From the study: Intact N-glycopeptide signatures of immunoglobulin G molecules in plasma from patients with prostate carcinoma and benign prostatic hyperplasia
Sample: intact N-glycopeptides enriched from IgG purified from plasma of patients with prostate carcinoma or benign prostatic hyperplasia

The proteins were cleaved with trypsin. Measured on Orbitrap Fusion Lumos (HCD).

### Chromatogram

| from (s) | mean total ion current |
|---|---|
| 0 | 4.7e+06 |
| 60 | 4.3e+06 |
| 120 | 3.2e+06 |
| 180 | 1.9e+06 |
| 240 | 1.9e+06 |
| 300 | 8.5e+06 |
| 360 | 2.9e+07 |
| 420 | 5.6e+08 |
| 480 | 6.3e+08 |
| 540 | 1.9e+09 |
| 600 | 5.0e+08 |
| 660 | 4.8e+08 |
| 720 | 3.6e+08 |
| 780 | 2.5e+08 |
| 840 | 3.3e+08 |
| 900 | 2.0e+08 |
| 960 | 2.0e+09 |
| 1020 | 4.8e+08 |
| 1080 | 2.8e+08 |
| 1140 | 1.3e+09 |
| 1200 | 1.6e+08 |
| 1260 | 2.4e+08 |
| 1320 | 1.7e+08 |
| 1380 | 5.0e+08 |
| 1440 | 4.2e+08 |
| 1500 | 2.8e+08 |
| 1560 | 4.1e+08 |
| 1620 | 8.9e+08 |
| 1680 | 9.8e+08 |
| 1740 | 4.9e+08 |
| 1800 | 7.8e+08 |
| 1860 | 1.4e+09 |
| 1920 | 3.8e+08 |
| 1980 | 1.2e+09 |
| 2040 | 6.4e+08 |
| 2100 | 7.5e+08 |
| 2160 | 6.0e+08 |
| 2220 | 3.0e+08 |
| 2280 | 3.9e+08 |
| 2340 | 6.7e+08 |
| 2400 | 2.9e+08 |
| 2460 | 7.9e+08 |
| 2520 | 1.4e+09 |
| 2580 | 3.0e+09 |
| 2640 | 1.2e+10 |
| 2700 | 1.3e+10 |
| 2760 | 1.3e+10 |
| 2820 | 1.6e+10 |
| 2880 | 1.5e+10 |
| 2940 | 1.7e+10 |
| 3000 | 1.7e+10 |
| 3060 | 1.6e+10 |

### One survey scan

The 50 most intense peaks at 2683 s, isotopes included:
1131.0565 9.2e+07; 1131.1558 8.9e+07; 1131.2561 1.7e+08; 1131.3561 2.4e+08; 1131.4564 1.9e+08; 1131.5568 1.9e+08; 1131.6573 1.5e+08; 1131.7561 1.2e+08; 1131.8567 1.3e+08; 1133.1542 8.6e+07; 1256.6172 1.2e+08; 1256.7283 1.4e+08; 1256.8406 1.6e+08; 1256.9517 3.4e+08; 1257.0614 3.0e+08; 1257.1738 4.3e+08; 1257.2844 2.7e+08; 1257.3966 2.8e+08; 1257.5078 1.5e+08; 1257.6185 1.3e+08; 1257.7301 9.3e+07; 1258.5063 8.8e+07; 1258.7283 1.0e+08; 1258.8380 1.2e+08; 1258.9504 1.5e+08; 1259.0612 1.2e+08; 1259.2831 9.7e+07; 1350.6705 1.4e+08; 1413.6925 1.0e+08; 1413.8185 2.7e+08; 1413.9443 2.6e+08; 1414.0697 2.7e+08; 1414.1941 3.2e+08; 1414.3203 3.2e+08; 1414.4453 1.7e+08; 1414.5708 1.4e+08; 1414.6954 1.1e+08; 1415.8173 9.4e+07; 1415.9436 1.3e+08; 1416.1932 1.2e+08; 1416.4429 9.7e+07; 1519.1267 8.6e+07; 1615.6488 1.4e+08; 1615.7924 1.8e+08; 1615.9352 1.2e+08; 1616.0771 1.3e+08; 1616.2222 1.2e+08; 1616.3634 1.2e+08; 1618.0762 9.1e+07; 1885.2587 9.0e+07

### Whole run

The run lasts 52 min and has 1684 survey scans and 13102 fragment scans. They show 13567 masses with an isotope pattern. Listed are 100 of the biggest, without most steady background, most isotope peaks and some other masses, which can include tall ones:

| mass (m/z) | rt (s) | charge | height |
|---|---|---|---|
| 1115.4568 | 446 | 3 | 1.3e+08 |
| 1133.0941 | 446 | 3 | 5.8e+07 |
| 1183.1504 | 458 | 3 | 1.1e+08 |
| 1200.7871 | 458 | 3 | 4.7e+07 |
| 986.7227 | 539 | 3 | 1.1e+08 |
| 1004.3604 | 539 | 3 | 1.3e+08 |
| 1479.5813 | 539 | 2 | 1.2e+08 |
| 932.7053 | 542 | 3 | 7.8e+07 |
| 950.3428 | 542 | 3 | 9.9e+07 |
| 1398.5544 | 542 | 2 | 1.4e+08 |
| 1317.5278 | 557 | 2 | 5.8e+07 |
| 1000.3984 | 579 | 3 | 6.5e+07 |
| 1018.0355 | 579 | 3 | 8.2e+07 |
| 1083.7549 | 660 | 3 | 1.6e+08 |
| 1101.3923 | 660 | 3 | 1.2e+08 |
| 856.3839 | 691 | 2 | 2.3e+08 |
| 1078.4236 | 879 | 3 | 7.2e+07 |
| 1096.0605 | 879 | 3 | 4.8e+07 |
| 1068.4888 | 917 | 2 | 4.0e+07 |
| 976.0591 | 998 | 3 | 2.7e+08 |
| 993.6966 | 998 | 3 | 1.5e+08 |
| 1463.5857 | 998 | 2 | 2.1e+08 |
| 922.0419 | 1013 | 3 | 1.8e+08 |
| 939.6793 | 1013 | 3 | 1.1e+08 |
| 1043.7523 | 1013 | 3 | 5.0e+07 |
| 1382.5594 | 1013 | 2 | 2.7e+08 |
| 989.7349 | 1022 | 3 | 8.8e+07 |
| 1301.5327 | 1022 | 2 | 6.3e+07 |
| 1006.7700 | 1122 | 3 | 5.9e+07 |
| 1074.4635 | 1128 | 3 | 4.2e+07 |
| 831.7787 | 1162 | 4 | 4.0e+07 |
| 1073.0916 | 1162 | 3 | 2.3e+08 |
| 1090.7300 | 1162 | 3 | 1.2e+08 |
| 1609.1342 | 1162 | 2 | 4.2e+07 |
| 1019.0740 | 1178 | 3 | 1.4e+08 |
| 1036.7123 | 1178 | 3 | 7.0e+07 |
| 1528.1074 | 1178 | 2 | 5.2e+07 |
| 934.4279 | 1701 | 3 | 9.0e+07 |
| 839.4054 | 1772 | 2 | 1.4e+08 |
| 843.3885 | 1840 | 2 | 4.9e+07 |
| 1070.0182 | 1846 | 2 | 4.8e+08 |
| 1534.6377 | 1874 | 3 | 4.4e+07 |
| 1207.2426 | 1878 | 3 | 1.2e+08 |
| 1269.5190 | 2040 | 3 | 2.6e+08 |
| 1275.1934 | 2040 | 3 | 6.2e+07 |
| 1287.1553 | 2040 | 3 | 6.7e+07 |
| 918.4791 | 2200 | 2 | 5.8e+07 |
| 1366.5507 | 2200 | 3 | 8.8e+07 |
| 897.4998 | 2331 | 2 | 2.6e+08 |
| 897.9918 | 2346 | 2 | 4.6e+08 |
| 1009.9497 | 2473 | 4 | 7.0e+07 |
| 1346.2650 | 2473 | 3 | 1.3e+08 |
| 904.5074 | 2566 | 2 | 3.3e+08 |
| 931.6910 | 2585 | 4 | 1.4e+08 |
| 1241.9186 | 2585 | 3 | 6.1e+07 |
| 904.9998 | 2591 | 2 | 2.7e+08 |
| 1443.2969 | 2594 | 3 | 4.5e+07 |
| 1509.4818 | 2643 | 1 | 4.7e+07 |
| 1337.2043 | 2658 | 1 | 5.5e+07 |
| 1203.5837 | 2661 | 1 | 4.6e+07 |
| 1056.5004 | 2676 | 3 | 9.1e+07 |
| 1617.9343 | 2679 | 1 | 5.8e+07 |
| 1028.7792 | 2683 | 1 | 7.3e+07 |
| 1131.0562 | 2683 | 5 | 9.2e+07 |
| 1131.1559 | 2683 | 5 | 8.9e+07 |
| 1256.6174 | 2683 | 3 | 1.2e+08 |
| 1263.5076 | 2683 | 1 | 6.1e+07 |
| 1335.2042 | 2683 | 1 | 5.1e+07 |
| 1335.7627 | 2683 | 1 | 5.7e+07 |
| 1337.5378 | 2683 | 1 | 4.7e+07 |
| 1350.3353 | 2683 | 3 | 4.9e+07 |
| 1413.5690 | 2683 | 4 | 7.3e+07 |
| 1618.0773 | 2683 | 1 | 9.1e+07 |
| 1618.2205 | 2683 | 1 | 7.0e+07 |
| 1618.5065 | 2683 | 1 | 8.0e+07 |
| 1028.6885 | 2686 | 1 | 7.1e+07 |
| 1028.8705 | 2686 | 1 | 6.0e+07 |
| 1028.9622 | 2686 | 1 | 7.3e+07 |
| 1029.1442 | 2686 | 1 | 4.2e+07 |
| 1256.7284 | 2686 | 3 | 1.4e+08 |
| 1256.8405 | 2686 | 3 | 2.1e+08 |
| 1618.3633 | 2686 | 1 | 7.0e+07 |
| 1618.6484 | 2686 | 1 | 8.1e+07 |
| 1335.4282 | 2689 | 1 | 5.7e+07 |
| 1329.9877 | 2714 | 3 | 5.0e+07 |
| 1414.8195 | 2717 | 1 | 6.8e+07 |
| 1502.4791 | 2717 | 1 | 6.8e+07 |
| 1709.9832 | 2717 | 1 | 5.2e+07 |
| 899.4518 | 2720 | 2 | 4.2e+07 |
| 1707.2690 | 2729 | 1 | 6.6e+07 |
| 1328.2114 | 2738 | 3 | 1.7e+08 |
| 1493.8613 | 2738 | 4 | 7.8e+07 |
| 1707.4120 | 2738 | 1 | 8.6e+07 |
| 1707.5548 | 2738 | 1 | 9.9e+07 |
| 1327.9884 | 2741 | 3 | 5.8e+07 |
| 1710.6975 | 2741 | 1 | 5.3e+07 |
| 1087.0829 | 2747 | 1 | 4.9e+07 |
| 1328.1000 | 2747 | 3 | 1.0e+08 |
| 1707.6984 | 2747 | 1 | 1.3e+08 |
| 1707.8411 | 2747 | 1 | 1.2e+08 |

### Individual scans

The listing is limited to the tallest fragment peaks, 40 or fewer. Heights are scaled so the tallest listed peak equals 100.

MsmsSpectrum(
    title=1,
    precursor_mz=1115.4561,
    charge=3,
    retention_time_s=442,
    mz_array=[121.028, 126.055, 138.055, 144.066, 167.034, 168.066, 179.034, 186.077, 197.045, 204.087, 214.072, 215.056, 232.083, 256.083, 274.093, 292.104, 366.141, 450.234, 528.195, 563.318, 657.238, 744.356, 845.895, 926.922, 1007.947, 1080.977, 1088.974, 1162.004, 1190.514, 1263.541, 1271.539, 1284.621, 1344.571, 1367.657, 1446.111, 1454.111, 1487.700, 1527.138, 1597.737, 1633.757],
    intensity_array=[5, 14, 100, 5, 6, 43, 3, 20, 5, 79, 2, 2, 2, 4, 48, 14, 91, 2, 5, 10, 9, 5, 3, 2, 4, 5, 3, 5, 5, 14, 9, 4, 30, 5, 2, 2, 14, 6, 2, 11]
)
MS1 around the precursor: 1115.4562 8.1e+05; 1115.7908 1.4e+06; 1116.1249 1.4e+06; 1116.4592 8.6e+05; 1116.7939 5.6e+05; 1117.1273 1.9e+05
Peak annotations: y4 at 450.234 | y5 +I at 563.318 | ox HexNAc fragment at 138.055 | ox HexNAc fragment at 144.066 | ox HexNAc-2H2O at 168.066 | ox HexNAc-H2O at 186.077 | ox HexNAc at 204.087 | ox NeuAc-H2O at 274.093 | ox NeuAc at 292.104 | ox HexHexNAc at 366.141 | ox Hex2HexNAc at 528.195 | ox HexHexNAcNeuAc at 657.238 | Y1^2 at 744.356 | Y2^2 at 845.895 | Y3^2 at 926.922 | Y4^2 at 1007.947 | Y5^2 at 1088.974 | Y0 at 1284.621 | Y1 at 1487.700 | Y1+Fuc at 1633.757
Rank 1: YKN(+2059.73)NSDISSTR, 0.90
From: Immunoglobulin heavy constant mu (IGHM, P01871)

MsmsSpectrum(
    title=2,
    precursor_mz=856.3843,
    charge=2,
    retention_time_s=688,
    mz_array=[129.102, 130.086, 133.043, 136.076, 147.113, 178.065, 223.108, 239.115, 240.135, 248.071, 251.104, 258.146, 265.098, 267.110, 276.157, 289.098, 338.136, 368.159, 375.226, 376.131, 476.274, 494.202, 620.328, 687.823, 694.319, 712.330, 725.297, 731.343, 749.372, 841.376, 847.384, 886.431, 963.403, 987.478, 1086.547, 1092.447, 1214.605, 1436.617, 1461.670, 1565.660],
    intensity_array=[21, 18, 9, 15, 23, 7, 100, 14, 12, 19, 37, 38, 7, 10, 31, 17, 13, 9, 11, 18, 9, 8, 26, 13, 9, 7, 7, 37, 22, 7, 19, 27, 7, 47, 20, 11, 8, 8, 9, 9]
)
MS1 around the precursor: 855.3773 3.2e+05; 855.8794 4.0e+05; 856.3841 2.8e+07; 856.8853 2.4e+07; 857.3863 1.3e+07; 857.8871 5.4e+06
Peak annotations: y1 +K at 147.113 | y2 +E at 276.157 | y3 +V at 375.226 | y4 +T at 476.274 | y6 +GS at 620.328 | y7 +E at 749.372 | y8 +H at 886.431 | y9 +T at 987.478 | y10 +V at 1086.547 | y11 +Q at 1214.605 | y12^2 +C(+57.02) at 687.823 | y13 +S at 1461.670 | y13^2 at 731.343 | b2 +SY at 251.104 | b3 +S at 338.136 | b6 +C(+57.02)QV at 725.297 | b8 +TH at 963.403 | b9 +E at 1092.447 | b13 at 1436.617 | b14 +E at 1565.660 | y1-H2O at 129.102 | y1-NH3 at 130.086 | y2-H2O at 258.146 | a2 at 223.108 | precursor-H2O^2 at 847.384 | internal-TH at 239.115 | internal-SC(+57.02) at 248.071 | internal-HE at 267.110 | internal-C(+57.02)Q at 289.098 | internal-THE at 368.159 | internal-SC(+57.02)Q at 376.131 | immonium C(cam) at 133.043 | immonium Y at 136.076
Rank 1: SYSC(+57.02)QVTHEGSTVEK, 0.99
From: Immunoglobulin lambda-1 light chain (P0DOX8) (or a close relative)

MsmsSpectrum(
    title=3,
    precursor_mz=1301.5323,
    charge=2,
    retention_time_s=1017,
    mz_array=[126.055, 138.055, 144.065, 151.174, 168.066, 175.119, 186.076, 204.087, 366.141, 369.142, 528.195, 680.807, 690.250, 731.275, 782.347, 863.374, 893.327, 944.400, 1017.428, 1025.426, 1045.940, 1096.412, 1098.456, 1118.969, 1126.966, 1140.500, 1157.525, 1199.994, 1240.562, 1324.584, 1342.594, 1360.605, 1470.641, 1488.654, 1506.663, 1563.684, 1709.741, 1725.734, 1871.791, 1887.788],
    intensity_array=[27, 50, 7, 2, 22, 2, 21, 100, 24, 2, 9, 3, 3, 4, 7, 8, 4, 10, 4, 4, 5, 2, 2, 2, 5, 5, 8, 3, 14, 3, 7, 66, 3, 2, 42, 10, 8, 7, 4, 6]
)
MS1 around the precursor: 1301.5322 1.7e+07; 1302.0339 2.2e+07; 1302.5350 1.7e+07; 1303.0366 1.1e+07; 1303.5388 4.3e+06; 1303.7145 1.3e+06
Peak annotations: -
Rank 1: unknown

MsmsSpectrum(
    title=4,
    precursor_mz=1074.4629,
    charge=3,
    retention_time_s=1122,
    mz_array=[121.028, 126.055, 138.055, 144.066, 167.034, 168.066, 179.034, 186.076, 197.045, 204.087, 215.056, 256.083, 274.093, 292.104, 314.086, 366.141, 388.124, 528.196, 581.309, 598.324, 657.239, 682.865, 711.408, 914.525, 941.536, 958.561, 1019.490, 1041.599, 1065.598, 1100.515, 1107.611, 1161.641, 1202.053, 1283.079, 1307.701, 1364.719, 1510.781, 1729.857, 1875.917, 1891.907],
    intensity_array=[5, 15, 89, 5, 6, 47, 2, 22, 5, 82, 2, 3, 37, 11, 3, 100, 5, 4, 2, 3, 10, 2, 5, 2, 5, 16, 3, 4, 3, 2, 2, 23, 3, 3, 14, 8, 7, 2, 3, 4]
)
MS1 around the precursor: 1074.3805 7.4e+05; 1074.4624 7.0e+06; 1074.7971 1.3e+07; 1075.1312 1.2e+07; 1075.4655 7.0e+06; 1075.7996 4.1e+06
Peak annotations: b6 at 598.324 | b7 +I at 711.408 | ox HexNAc fragment at 138.055 | ox HexNAc fragment at 144.066 | ox HexNAc-2H2O at 168.066 | ox HexNAc-H2O at 186.076 | ox HexNAc at 204.087 | ox NeuAc-H2O at 274.093 | ox NeuAc at 292.104 | ox HexHexNAc at 366.141 | ox Hex2HexNAc at 528.196 | ox HexHexNAcNeuAc at 657.239 | Y2^2 at 682.865 | Y0 at 958.561 | Y1 at 1161.641 | Y1+Fuc at 1307.701 | Y2 at 1364.719 | Y2+Fuc at 1510.781
Rank 1: TPLTAN(+2262.81)ITK, 0.90
From: Immunoglobulin alpha-2 heavy chain (P0DOX2) (or a close relative)

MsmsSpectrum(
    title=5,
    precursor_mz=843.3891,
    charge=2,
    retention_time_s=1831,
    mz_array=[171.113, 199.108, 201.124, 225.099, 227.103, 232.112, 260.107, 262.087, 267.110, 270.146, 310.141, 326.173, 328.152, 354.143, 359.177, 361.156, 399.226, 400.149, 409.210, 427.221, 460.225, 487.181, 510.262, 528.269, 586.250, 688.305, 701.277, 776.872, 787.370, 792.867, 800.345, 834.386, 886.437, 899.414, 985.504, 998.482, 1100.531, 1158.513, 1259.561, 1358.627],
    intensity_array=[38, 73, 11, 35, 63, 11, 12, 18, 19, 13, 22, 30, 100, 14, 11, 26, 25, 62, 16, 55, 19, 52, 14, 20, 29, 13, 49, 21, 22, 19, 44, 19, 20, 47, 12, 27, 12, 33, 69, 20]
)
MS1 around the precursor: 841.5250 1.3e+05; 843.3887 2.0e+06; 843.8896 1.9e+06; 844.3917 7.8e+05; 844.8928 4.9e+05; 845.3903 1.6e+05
Peak annotations: y3 +HED at 400.149 | y4 +S at 487.181 | y5 +V at 586.250 | y6 +D at 701.277 | y7 +V at 800.345 | y8 +V at 899.414 | y9 +V at 998.482 | y10 +C(+57.02) at 1158.513 | y11 +T at 1259.561 | y12 +V at 1358.627 | y14^2 +PE at 792.867 | b2 +TP at 199.108 | b3 +E at 328.152 | b4 +V at 427.221 | b5 +T at 528.269 | b6 +C(+57.02) at 688.305 | b7 +V at 787.370 | b8 +V at 886.437 | b9 +V at 985.504 | b10 +D at 1100.531 | b14^2 at 776.872 | b3-H2O at 310.141 | b4-H2O at 409.210 | b5-H2O at 510.262 | a2 at 171.113 | a4 at 399.226 | precursor-H2O^2 at 834.386 | internal-VT at 201.124 | internal-SH at 225.099 | internal-PE at 227.103 | internal-C(+57.02)V-CO at 232.112 | internal-C(+57.02)V at 260.107 | internal-TC(+57.02) at 262.087 | internal-HE at 267.110 | internal-PEV at 326.173 | internal-SHE at 354.143 | internal-C(+57.02)VV at 359.177 | internal-VTC(+57.02) at 361.156 | internal-VTC(+57.02)V at 460.225
Rank 1: TPEVTC(+57.02)VVVDVSHED, 0.99
From: Immunoglobulin gamma-1 heavy chain (P0DOX5) (or a close relative)

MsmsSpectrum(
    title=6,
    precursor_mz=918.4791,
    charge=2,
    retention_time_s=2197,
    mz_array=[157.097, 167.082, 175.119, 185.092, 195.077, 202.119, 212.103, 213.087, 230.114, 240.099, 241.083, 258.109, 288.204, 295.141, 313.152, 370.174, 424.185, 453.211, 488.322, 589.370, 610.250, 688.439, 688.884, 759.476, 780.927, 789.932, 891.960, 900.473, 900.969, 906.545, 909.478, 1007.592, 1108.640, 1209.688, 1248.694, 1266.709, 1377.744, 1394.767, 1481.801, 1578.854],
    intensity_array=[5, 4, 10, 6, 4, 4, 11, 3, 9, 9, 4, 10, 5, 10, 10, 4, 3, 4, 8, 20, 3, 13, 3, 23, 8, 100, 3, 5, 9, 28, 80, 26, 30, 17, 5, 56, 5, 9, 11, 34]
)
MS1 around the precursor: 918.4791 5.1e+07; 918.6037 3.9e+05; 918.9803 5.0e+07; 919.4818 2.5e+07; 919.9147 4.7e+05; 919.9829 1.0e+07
Peak annotations: y1 +R at 175.119 | y2 +L at 288.204 | y4 +SI at 488.322 | y5 +T at 589.370 | y6 +V at 688.439 | y7 +A at 759.476 | y8 +F at 906.545 | y9 +T at 1007.592 | y10 +T at 1108.640 | y11 +T at 1209.688 | y12 +G at 1266.709 | y13 +Q at 1394.767 | y14 +S at 1481.801 | y15 +P at 1578.854 | y15^2 at 789.932 | b2 +QE at 258.109 | y12-H2O at 1248.694 | y13-NH3 at 1377.744 | y13-H2O^2 at 688.884 | y15-H2O^2 at 780.927 | b2-H2O at 240.099 | b2-NH3 at 241.083 | b4-H2O at 424.185 | b6-NH3 at 610.250 | a2 at 230.114 | precursor-H2O^2 at 909.478 | internal-PS-CO at 157.097 | internal-PS-H2O at 167.082 | internal-PS at 185.092 | internal-PSQ-H2O at 295.141 | internal-PSQ at 313.152 | internal-PSQG at 370.174
Rank 1: QEPSQGTTTFAVTSILR, 0.99
From: Immunoglobulin heavy constant alpha 1 (IGHA1, P01876)

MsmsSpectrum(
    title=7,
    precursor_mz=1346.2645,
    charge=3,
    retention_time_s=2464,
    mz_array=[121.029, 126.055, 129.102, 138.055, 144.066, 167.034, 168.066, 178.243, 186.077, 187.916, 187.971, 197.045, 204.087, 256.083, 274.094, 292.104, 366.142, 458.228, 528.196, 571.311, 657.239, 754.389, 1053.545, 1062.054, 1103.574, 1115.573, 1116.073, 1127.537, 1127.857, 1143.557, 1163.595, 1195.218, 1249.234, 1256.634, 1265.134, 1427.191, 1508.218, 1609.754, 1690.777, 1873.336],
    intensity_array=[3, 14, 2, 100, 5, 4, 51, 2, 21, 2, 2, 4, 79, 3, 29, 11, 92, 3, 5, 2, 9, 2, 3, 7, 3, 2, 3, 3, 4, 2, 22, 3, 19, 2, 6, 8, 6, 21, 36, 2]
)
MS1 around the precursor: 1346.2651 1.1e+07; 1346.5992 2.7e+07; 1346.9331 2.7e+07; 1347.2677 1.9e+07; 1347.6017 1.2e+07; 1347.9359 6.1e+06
Peak annotations: y6 at 754.389 | b4 at 458.228 | b5 +L at 571.311 | b10 at 1143.557 | b11 +I at 1256.634 | y1-H2O at 129.102 | ox HexNAc fragment at 138.055 | ox HexNAc fragment at 144.066 | ox HexNAc-2H2O at 168.066 | ox HexNAc-H2O at 186.077 | ox HexNAc at 204.087 | ox NeuAc-H2O at 274.094 | ox NeuAc at 292.104 | ox HexHexNAc at 366.142 | ox Hex2HexNAc at 528.196 | ox HexHexNAcNeuAc at 657.239 | Y0^2 at 1062.054 | Y1^2 at 1163.595 | Y2^2 at 1265.134 | Y4^2 at 1427.191 | Y5^2 at 1508.218
Rank 1: VDKDLQSLEDILHQVEN(+1913.68)K, 0.90
From: Fibrinogen gamma chain (FGG, P02679)

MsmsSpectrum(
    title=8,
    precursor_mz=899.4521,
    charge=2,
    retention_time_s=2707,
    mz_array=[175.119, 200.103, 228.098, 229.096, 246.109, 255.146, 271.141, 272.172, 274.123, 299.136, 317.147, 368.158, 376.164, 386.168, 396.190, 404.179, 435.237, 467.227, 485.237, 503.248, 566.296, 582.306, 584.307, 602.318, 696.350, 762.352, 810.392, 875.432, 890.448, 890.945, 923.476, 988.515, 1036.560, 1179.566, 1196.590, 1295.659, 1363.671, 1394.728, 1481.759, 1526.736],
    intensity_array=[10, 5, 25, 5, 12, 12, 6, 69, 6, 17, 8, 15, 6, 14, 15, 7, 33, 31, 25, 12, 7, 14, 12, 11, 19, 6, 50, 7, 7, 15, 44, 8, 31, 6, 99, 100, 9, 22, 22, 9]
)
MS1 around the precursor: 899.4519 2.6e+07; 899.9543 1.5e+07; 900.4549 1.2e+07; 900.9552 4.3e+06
Peak annotations: y1 +R at 175.119 | y2 +P at 272.172 | y3 +Y at 435.237 | y4 +F at 582.306 | y5 +N at 696.350 | y6 +N at 810.392 | y7 +L at 923.476 | y8 +L at 1036.560 | y9 +C(+57.02) at 1196.590 | y10 +V at 1295.659 | y11 +V at 1394.728 | y12 +S at 1481.759 | b3 +SGT at 246.109 | b4 +A at 317.147 | b5 +S at 404.179 | b6 +V at 503.248 | b7 +V at 602.318 | b8 +C(+57.02) at 762.352 | b9 +L at 875.432 | b10 +L at 988.515 | b13 +NNF at 1363.671 | b14 +Y at 1526.736 | y2-NH3 at 255.146 | y9-NH3 at 1179.566 | b3-H2O at 228.098 | b4-H2O at 299.136 | b5-H2O at 386.168 | b6-H2O at 485.237 | b7-H2O at 584.307 | precursor-H2O^2 at 890.448 | precursor-NH3^2 at 890.945 | internal-NN at 229.096 | internal-C(+57.02)L at 274.123 | internal-NNF at 376.164
Rank 1: SGTASVVC(+57.02)LLNNFYPR, 0.99
From: Immunoglobulin kappa light chain (P0DOX7) (or a close relative)

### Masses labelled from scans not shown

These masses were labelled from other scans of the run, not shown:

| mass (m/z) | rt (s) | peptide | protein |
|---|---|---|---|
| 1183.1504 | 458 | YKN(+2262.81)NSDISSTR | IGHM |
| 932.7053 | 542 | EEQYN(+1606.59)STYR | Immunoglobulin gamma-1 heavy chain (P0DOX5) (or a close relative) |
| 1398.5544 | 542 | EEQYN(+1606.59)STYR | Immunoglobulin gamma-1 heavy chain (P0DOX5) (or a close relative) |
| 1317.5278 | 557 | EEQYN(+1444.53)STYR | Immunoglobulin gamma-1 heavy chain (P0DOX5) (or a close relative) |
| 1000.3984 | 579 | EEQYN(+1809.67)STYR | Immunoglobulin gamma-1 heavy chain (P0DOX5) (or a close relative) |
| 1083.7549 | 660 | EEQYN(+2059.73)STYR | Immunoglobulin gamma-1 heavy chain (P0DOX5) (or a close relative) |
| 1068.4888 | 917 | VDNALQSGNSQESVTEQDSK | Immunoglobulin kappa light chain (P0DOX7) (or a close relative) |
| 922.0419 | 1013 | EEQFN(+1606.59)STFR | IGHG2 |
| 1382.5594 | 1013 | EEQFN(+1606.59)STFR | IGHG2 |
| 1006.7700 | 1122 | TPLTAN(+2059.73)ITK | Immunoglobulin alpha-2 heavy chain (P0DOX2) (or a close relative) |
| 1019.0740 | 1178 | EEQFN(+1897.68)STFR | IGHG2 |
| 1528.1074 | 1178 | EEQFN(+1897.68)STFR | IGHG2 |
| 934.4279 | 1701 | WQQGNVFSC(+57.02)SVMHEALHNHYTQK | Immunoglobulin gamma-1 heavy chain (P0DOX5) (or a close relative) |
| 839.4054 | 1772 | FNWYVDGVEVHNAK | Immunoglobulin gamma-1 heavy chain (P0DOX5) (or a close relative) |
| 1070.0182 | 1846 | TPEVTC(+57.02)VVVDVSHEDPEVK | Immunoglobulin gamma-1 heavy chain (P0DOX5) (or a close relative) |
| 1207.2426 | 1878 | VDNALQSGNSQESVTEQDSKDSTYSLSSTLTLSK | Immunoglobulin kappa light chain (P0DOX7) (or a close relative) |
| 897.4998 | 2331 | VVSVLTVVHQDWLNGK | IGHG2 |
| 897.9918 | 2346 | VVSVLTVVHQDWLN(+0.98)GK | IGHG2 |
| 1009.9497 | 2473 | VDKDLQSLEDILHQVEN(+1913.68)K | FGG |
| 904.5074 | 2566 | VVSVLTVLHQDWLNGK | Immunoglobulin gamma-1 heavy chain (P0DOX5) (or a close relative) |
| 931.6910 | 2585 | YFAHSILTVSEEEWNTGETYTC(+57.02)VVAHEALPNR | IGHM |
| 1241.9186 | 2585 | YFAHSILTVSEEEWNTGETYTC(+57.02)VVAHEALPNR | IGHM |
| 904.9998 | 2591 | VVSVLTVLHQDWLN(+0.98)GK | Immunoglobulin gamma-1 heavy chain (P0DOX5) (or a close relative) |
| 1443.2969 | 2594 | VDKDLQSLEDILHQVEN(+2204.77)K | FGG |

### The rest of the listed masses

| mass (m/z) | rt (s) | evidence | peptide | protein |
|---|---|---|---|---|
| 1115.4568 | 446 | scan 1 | YKN(+2059.73)NSDISSTR | IGHM |
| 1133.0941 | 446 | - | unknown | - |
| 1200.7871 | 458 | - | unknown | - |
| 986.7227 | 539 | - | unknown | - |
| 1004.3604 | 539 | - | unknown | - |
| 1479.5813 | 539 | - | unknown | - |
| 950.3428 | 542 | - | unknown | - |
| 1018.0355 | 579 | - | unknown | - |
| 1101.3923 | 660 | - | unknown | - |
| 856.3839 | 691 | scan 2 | SYSC(+57.02)QVTHEGSTVEK | Immunoglobulin lambda-1 light chain (P0DOX8) (or a close relative) |
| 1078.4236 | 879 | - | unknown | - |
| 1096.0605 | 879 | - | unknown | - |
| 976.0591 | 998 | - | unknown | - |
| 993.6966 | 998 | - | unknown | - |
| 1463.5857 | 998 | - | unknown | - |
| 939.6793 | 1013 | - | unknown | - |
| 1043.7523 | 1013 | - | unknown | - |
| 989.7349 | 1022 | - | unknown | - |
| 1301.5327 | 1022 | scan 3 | unknown | - |
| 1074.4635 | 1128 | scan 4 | TPLTAN(+2262.81)ITK | Immunoglobulin alpha-2 heavy chain (P0DOX2) (or a close relative) |
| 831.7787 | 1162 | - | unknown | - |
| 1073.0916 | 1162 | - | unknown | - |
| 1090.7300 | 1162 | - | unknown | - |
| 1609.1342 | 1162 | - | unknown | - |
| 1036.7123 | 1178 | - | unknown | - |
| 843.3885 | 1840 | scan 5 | TPEVTC(+57.02)VVVDVSHED | Immunoglobulin gamma-1 heavy chain (P0DOX5) (or a close relative) |
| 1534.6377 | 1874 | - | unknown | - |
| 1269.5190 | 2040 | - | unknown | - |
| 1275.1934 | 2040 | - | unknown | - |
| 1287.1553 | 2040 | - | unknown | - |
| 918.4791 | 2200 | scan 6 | QEPSQGTTTFAVTSILR | IGHA1 |
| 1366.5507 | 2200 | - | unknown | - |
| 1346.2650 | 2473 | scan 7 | VDKDLQSLEDILHQVEN(+1913.68)K | FGG |
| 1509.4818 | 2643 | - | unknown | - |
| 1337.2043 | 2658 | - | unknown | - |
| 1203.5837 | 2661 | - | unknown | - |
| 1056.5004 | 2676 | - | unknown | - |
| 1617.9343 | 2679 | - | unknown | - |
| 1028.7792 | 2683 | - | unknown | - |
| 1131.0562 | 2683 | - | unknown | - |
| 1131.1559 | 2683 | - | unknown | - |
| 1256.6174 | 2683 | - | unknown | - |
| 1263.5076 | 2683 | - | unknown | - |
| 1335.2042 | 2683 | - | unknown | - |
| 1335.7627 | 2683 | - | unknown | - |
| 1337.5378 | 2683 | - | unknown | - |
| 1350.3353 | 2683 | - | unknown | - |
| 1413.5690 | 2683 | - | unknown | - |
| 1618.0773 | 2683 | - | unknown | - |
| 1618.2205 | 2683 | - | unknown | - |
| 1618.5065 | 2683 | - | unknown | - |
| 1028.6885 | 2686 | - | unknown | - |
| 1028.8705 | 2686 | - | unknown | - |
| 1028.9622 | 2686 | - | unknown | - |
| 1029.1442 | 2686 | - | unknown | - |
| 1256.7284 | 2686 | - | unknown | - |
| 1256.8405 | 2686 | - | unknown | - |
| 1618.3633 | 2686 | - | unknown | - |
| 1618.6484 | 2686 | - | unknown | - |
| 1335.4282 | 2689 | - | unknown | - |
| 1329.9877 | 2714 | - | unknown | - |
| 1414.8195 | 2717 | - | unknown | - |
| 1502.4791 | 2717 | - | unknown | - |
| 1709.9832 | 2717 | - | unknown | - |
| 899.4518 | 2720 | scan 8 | SGTASVVC(+57.02)LLNNFYPR | Immunoglobulin kappa light chain (P0DOX7) (or a close relative) |
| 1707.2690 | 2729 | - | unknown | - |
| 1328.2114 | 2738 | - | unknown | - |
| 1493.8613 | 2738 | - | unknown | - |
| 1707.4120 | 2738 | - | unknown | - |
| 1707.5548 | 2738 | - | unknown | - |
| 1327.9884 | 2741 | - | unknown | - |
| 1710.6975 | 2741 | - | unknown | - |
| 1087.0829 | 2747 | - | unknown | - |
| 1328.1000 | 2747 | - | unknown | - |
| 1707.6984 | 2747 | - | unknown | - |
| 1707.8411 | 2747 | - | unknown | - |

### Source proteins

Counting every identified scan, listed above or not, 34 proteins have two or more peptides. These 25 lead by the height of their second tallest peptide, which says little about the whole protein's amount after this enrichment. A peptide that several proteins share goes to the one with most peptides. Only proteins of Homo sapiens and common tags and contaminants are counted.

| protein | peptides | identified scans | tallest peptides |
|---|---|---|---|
| Immunoglobulin gamma-1 heavy chain (P0DOX5) (or a close relative) | 17 | 128 | 4.8e+08 3.3e+08 1.6e+08 |
| Immunoglobulin heavy constant gamma 2 (IGHG2, P01859) | 13 | 87 | 4.6e+08 2.7e+08 2.6e+07 |
| Immunoglobulin heavy constant mu (IGHM, P01871) | 13 | 87 | 1.4e+08 1.3e+08 7.9e+07 |
| Immunoglobulin kappa light chain (P0DOX7) | 9 | 48 | 1.2e+08 4.2e+07 4.0e+07 |
| Immunoglobulin alpha-2 heavy chain (P0DOX2) (or a close relative) | 6 | 35 | 5.9e+07 3.1e+07 1.0e+07 |
| Fibrinogen gamma chain (FGG, P02679) | 9 | 26 | 1.3e+08 1.8e+07 8.5e+06 |
| Immunoglobulin heavy constant gamma 4 (IGHG4, P01861) | 5 | 13 | 2.0e+07 1.5e+07 9.8e+06 |
| Immunoglobulin lambda-1 light chain (P0DOX8) (or a close relative) | 4 | 11 | 2.3e+08 1.0e+07 2.0e+06 |
| Fibrinogen beta chain (FGB, P02675) | 11 | 34 | 1.3e+07 9.6e+06 3.9e+06 |
| Immunoglobulin heavy constant alpha 1 (IGHA1, P01876) | 4 | 14 | 5.8e+07 6.1e+06 2.0e+06 |
| Fibronectin (FN1, P02751) | 13 | 18 | 8.5e+06 5.6e+06 4.7e+06 |
| C4b-binding protein alpha chain (C4BPA, P04003) | 9 | 16 | 1.2e+07 5.4e+06 3.5e+06 |
| Immunoglobulin kappa variable 3-20 (IGKV3-20, P01619) | 3 | 6 | 3.5e+07 4.1e+06 2.9e+06 |
| Immunoglobulin J chain (JCHAIN, P01591) | 3 | 10 | 1.7e+07 3.5e+06 6.0e+05 |
| Albumin (ALB, P02768) | 7 | 9 | 1.9e+07 3.5e+06 3.0e+06 |
| Alpha-2-HS-glycoprotein (AHSG, P02765) | 2 | 6 | 7.3e+06 3.2e+06 |
| CD5 antigen-like (CD5L, O43866) | 3 | 3 | 5.0e+06 2.9e+06 7.6e+05 |
| Immunoglobulin mu heavy chain (P0DOX6) | 3 | 41 | 3.7e+07 2.7e+06 2.4e+06 |
| Alpha-2-macroglobulin (A2M, P01023) | 4 | 7 | 2.6e+06 2.2e+06 1.6e+06 |
| Serotransferrin (TF, P02787) | 4 | 5 | 2.6e+06 1.5e+06 8.6e+05 |
| Hemopexin (HPX, P02790) | 2 | 2 | 2.5e+06 1.4e+06 |
| Fibrinogen alpha chain (FGA, P02671) | 4 | 6 | 2.2e+07 1.1e+06 5.8e+05 |
| Immunoglobulin heavy constant gamma 3 (IGHG3, P01860) | 2 | 6 | 3.4e+07 1.1e+06 |
| Clusterin (CLU, P10909) | 2 | 6 | 5.8e+06 1.0e+06 |
| Immunoglobulin heavy variable 1-18 (IGHV1-18, A0A0C4DH31) | 2 | 3 | 2.2e+06 1.0e+06 |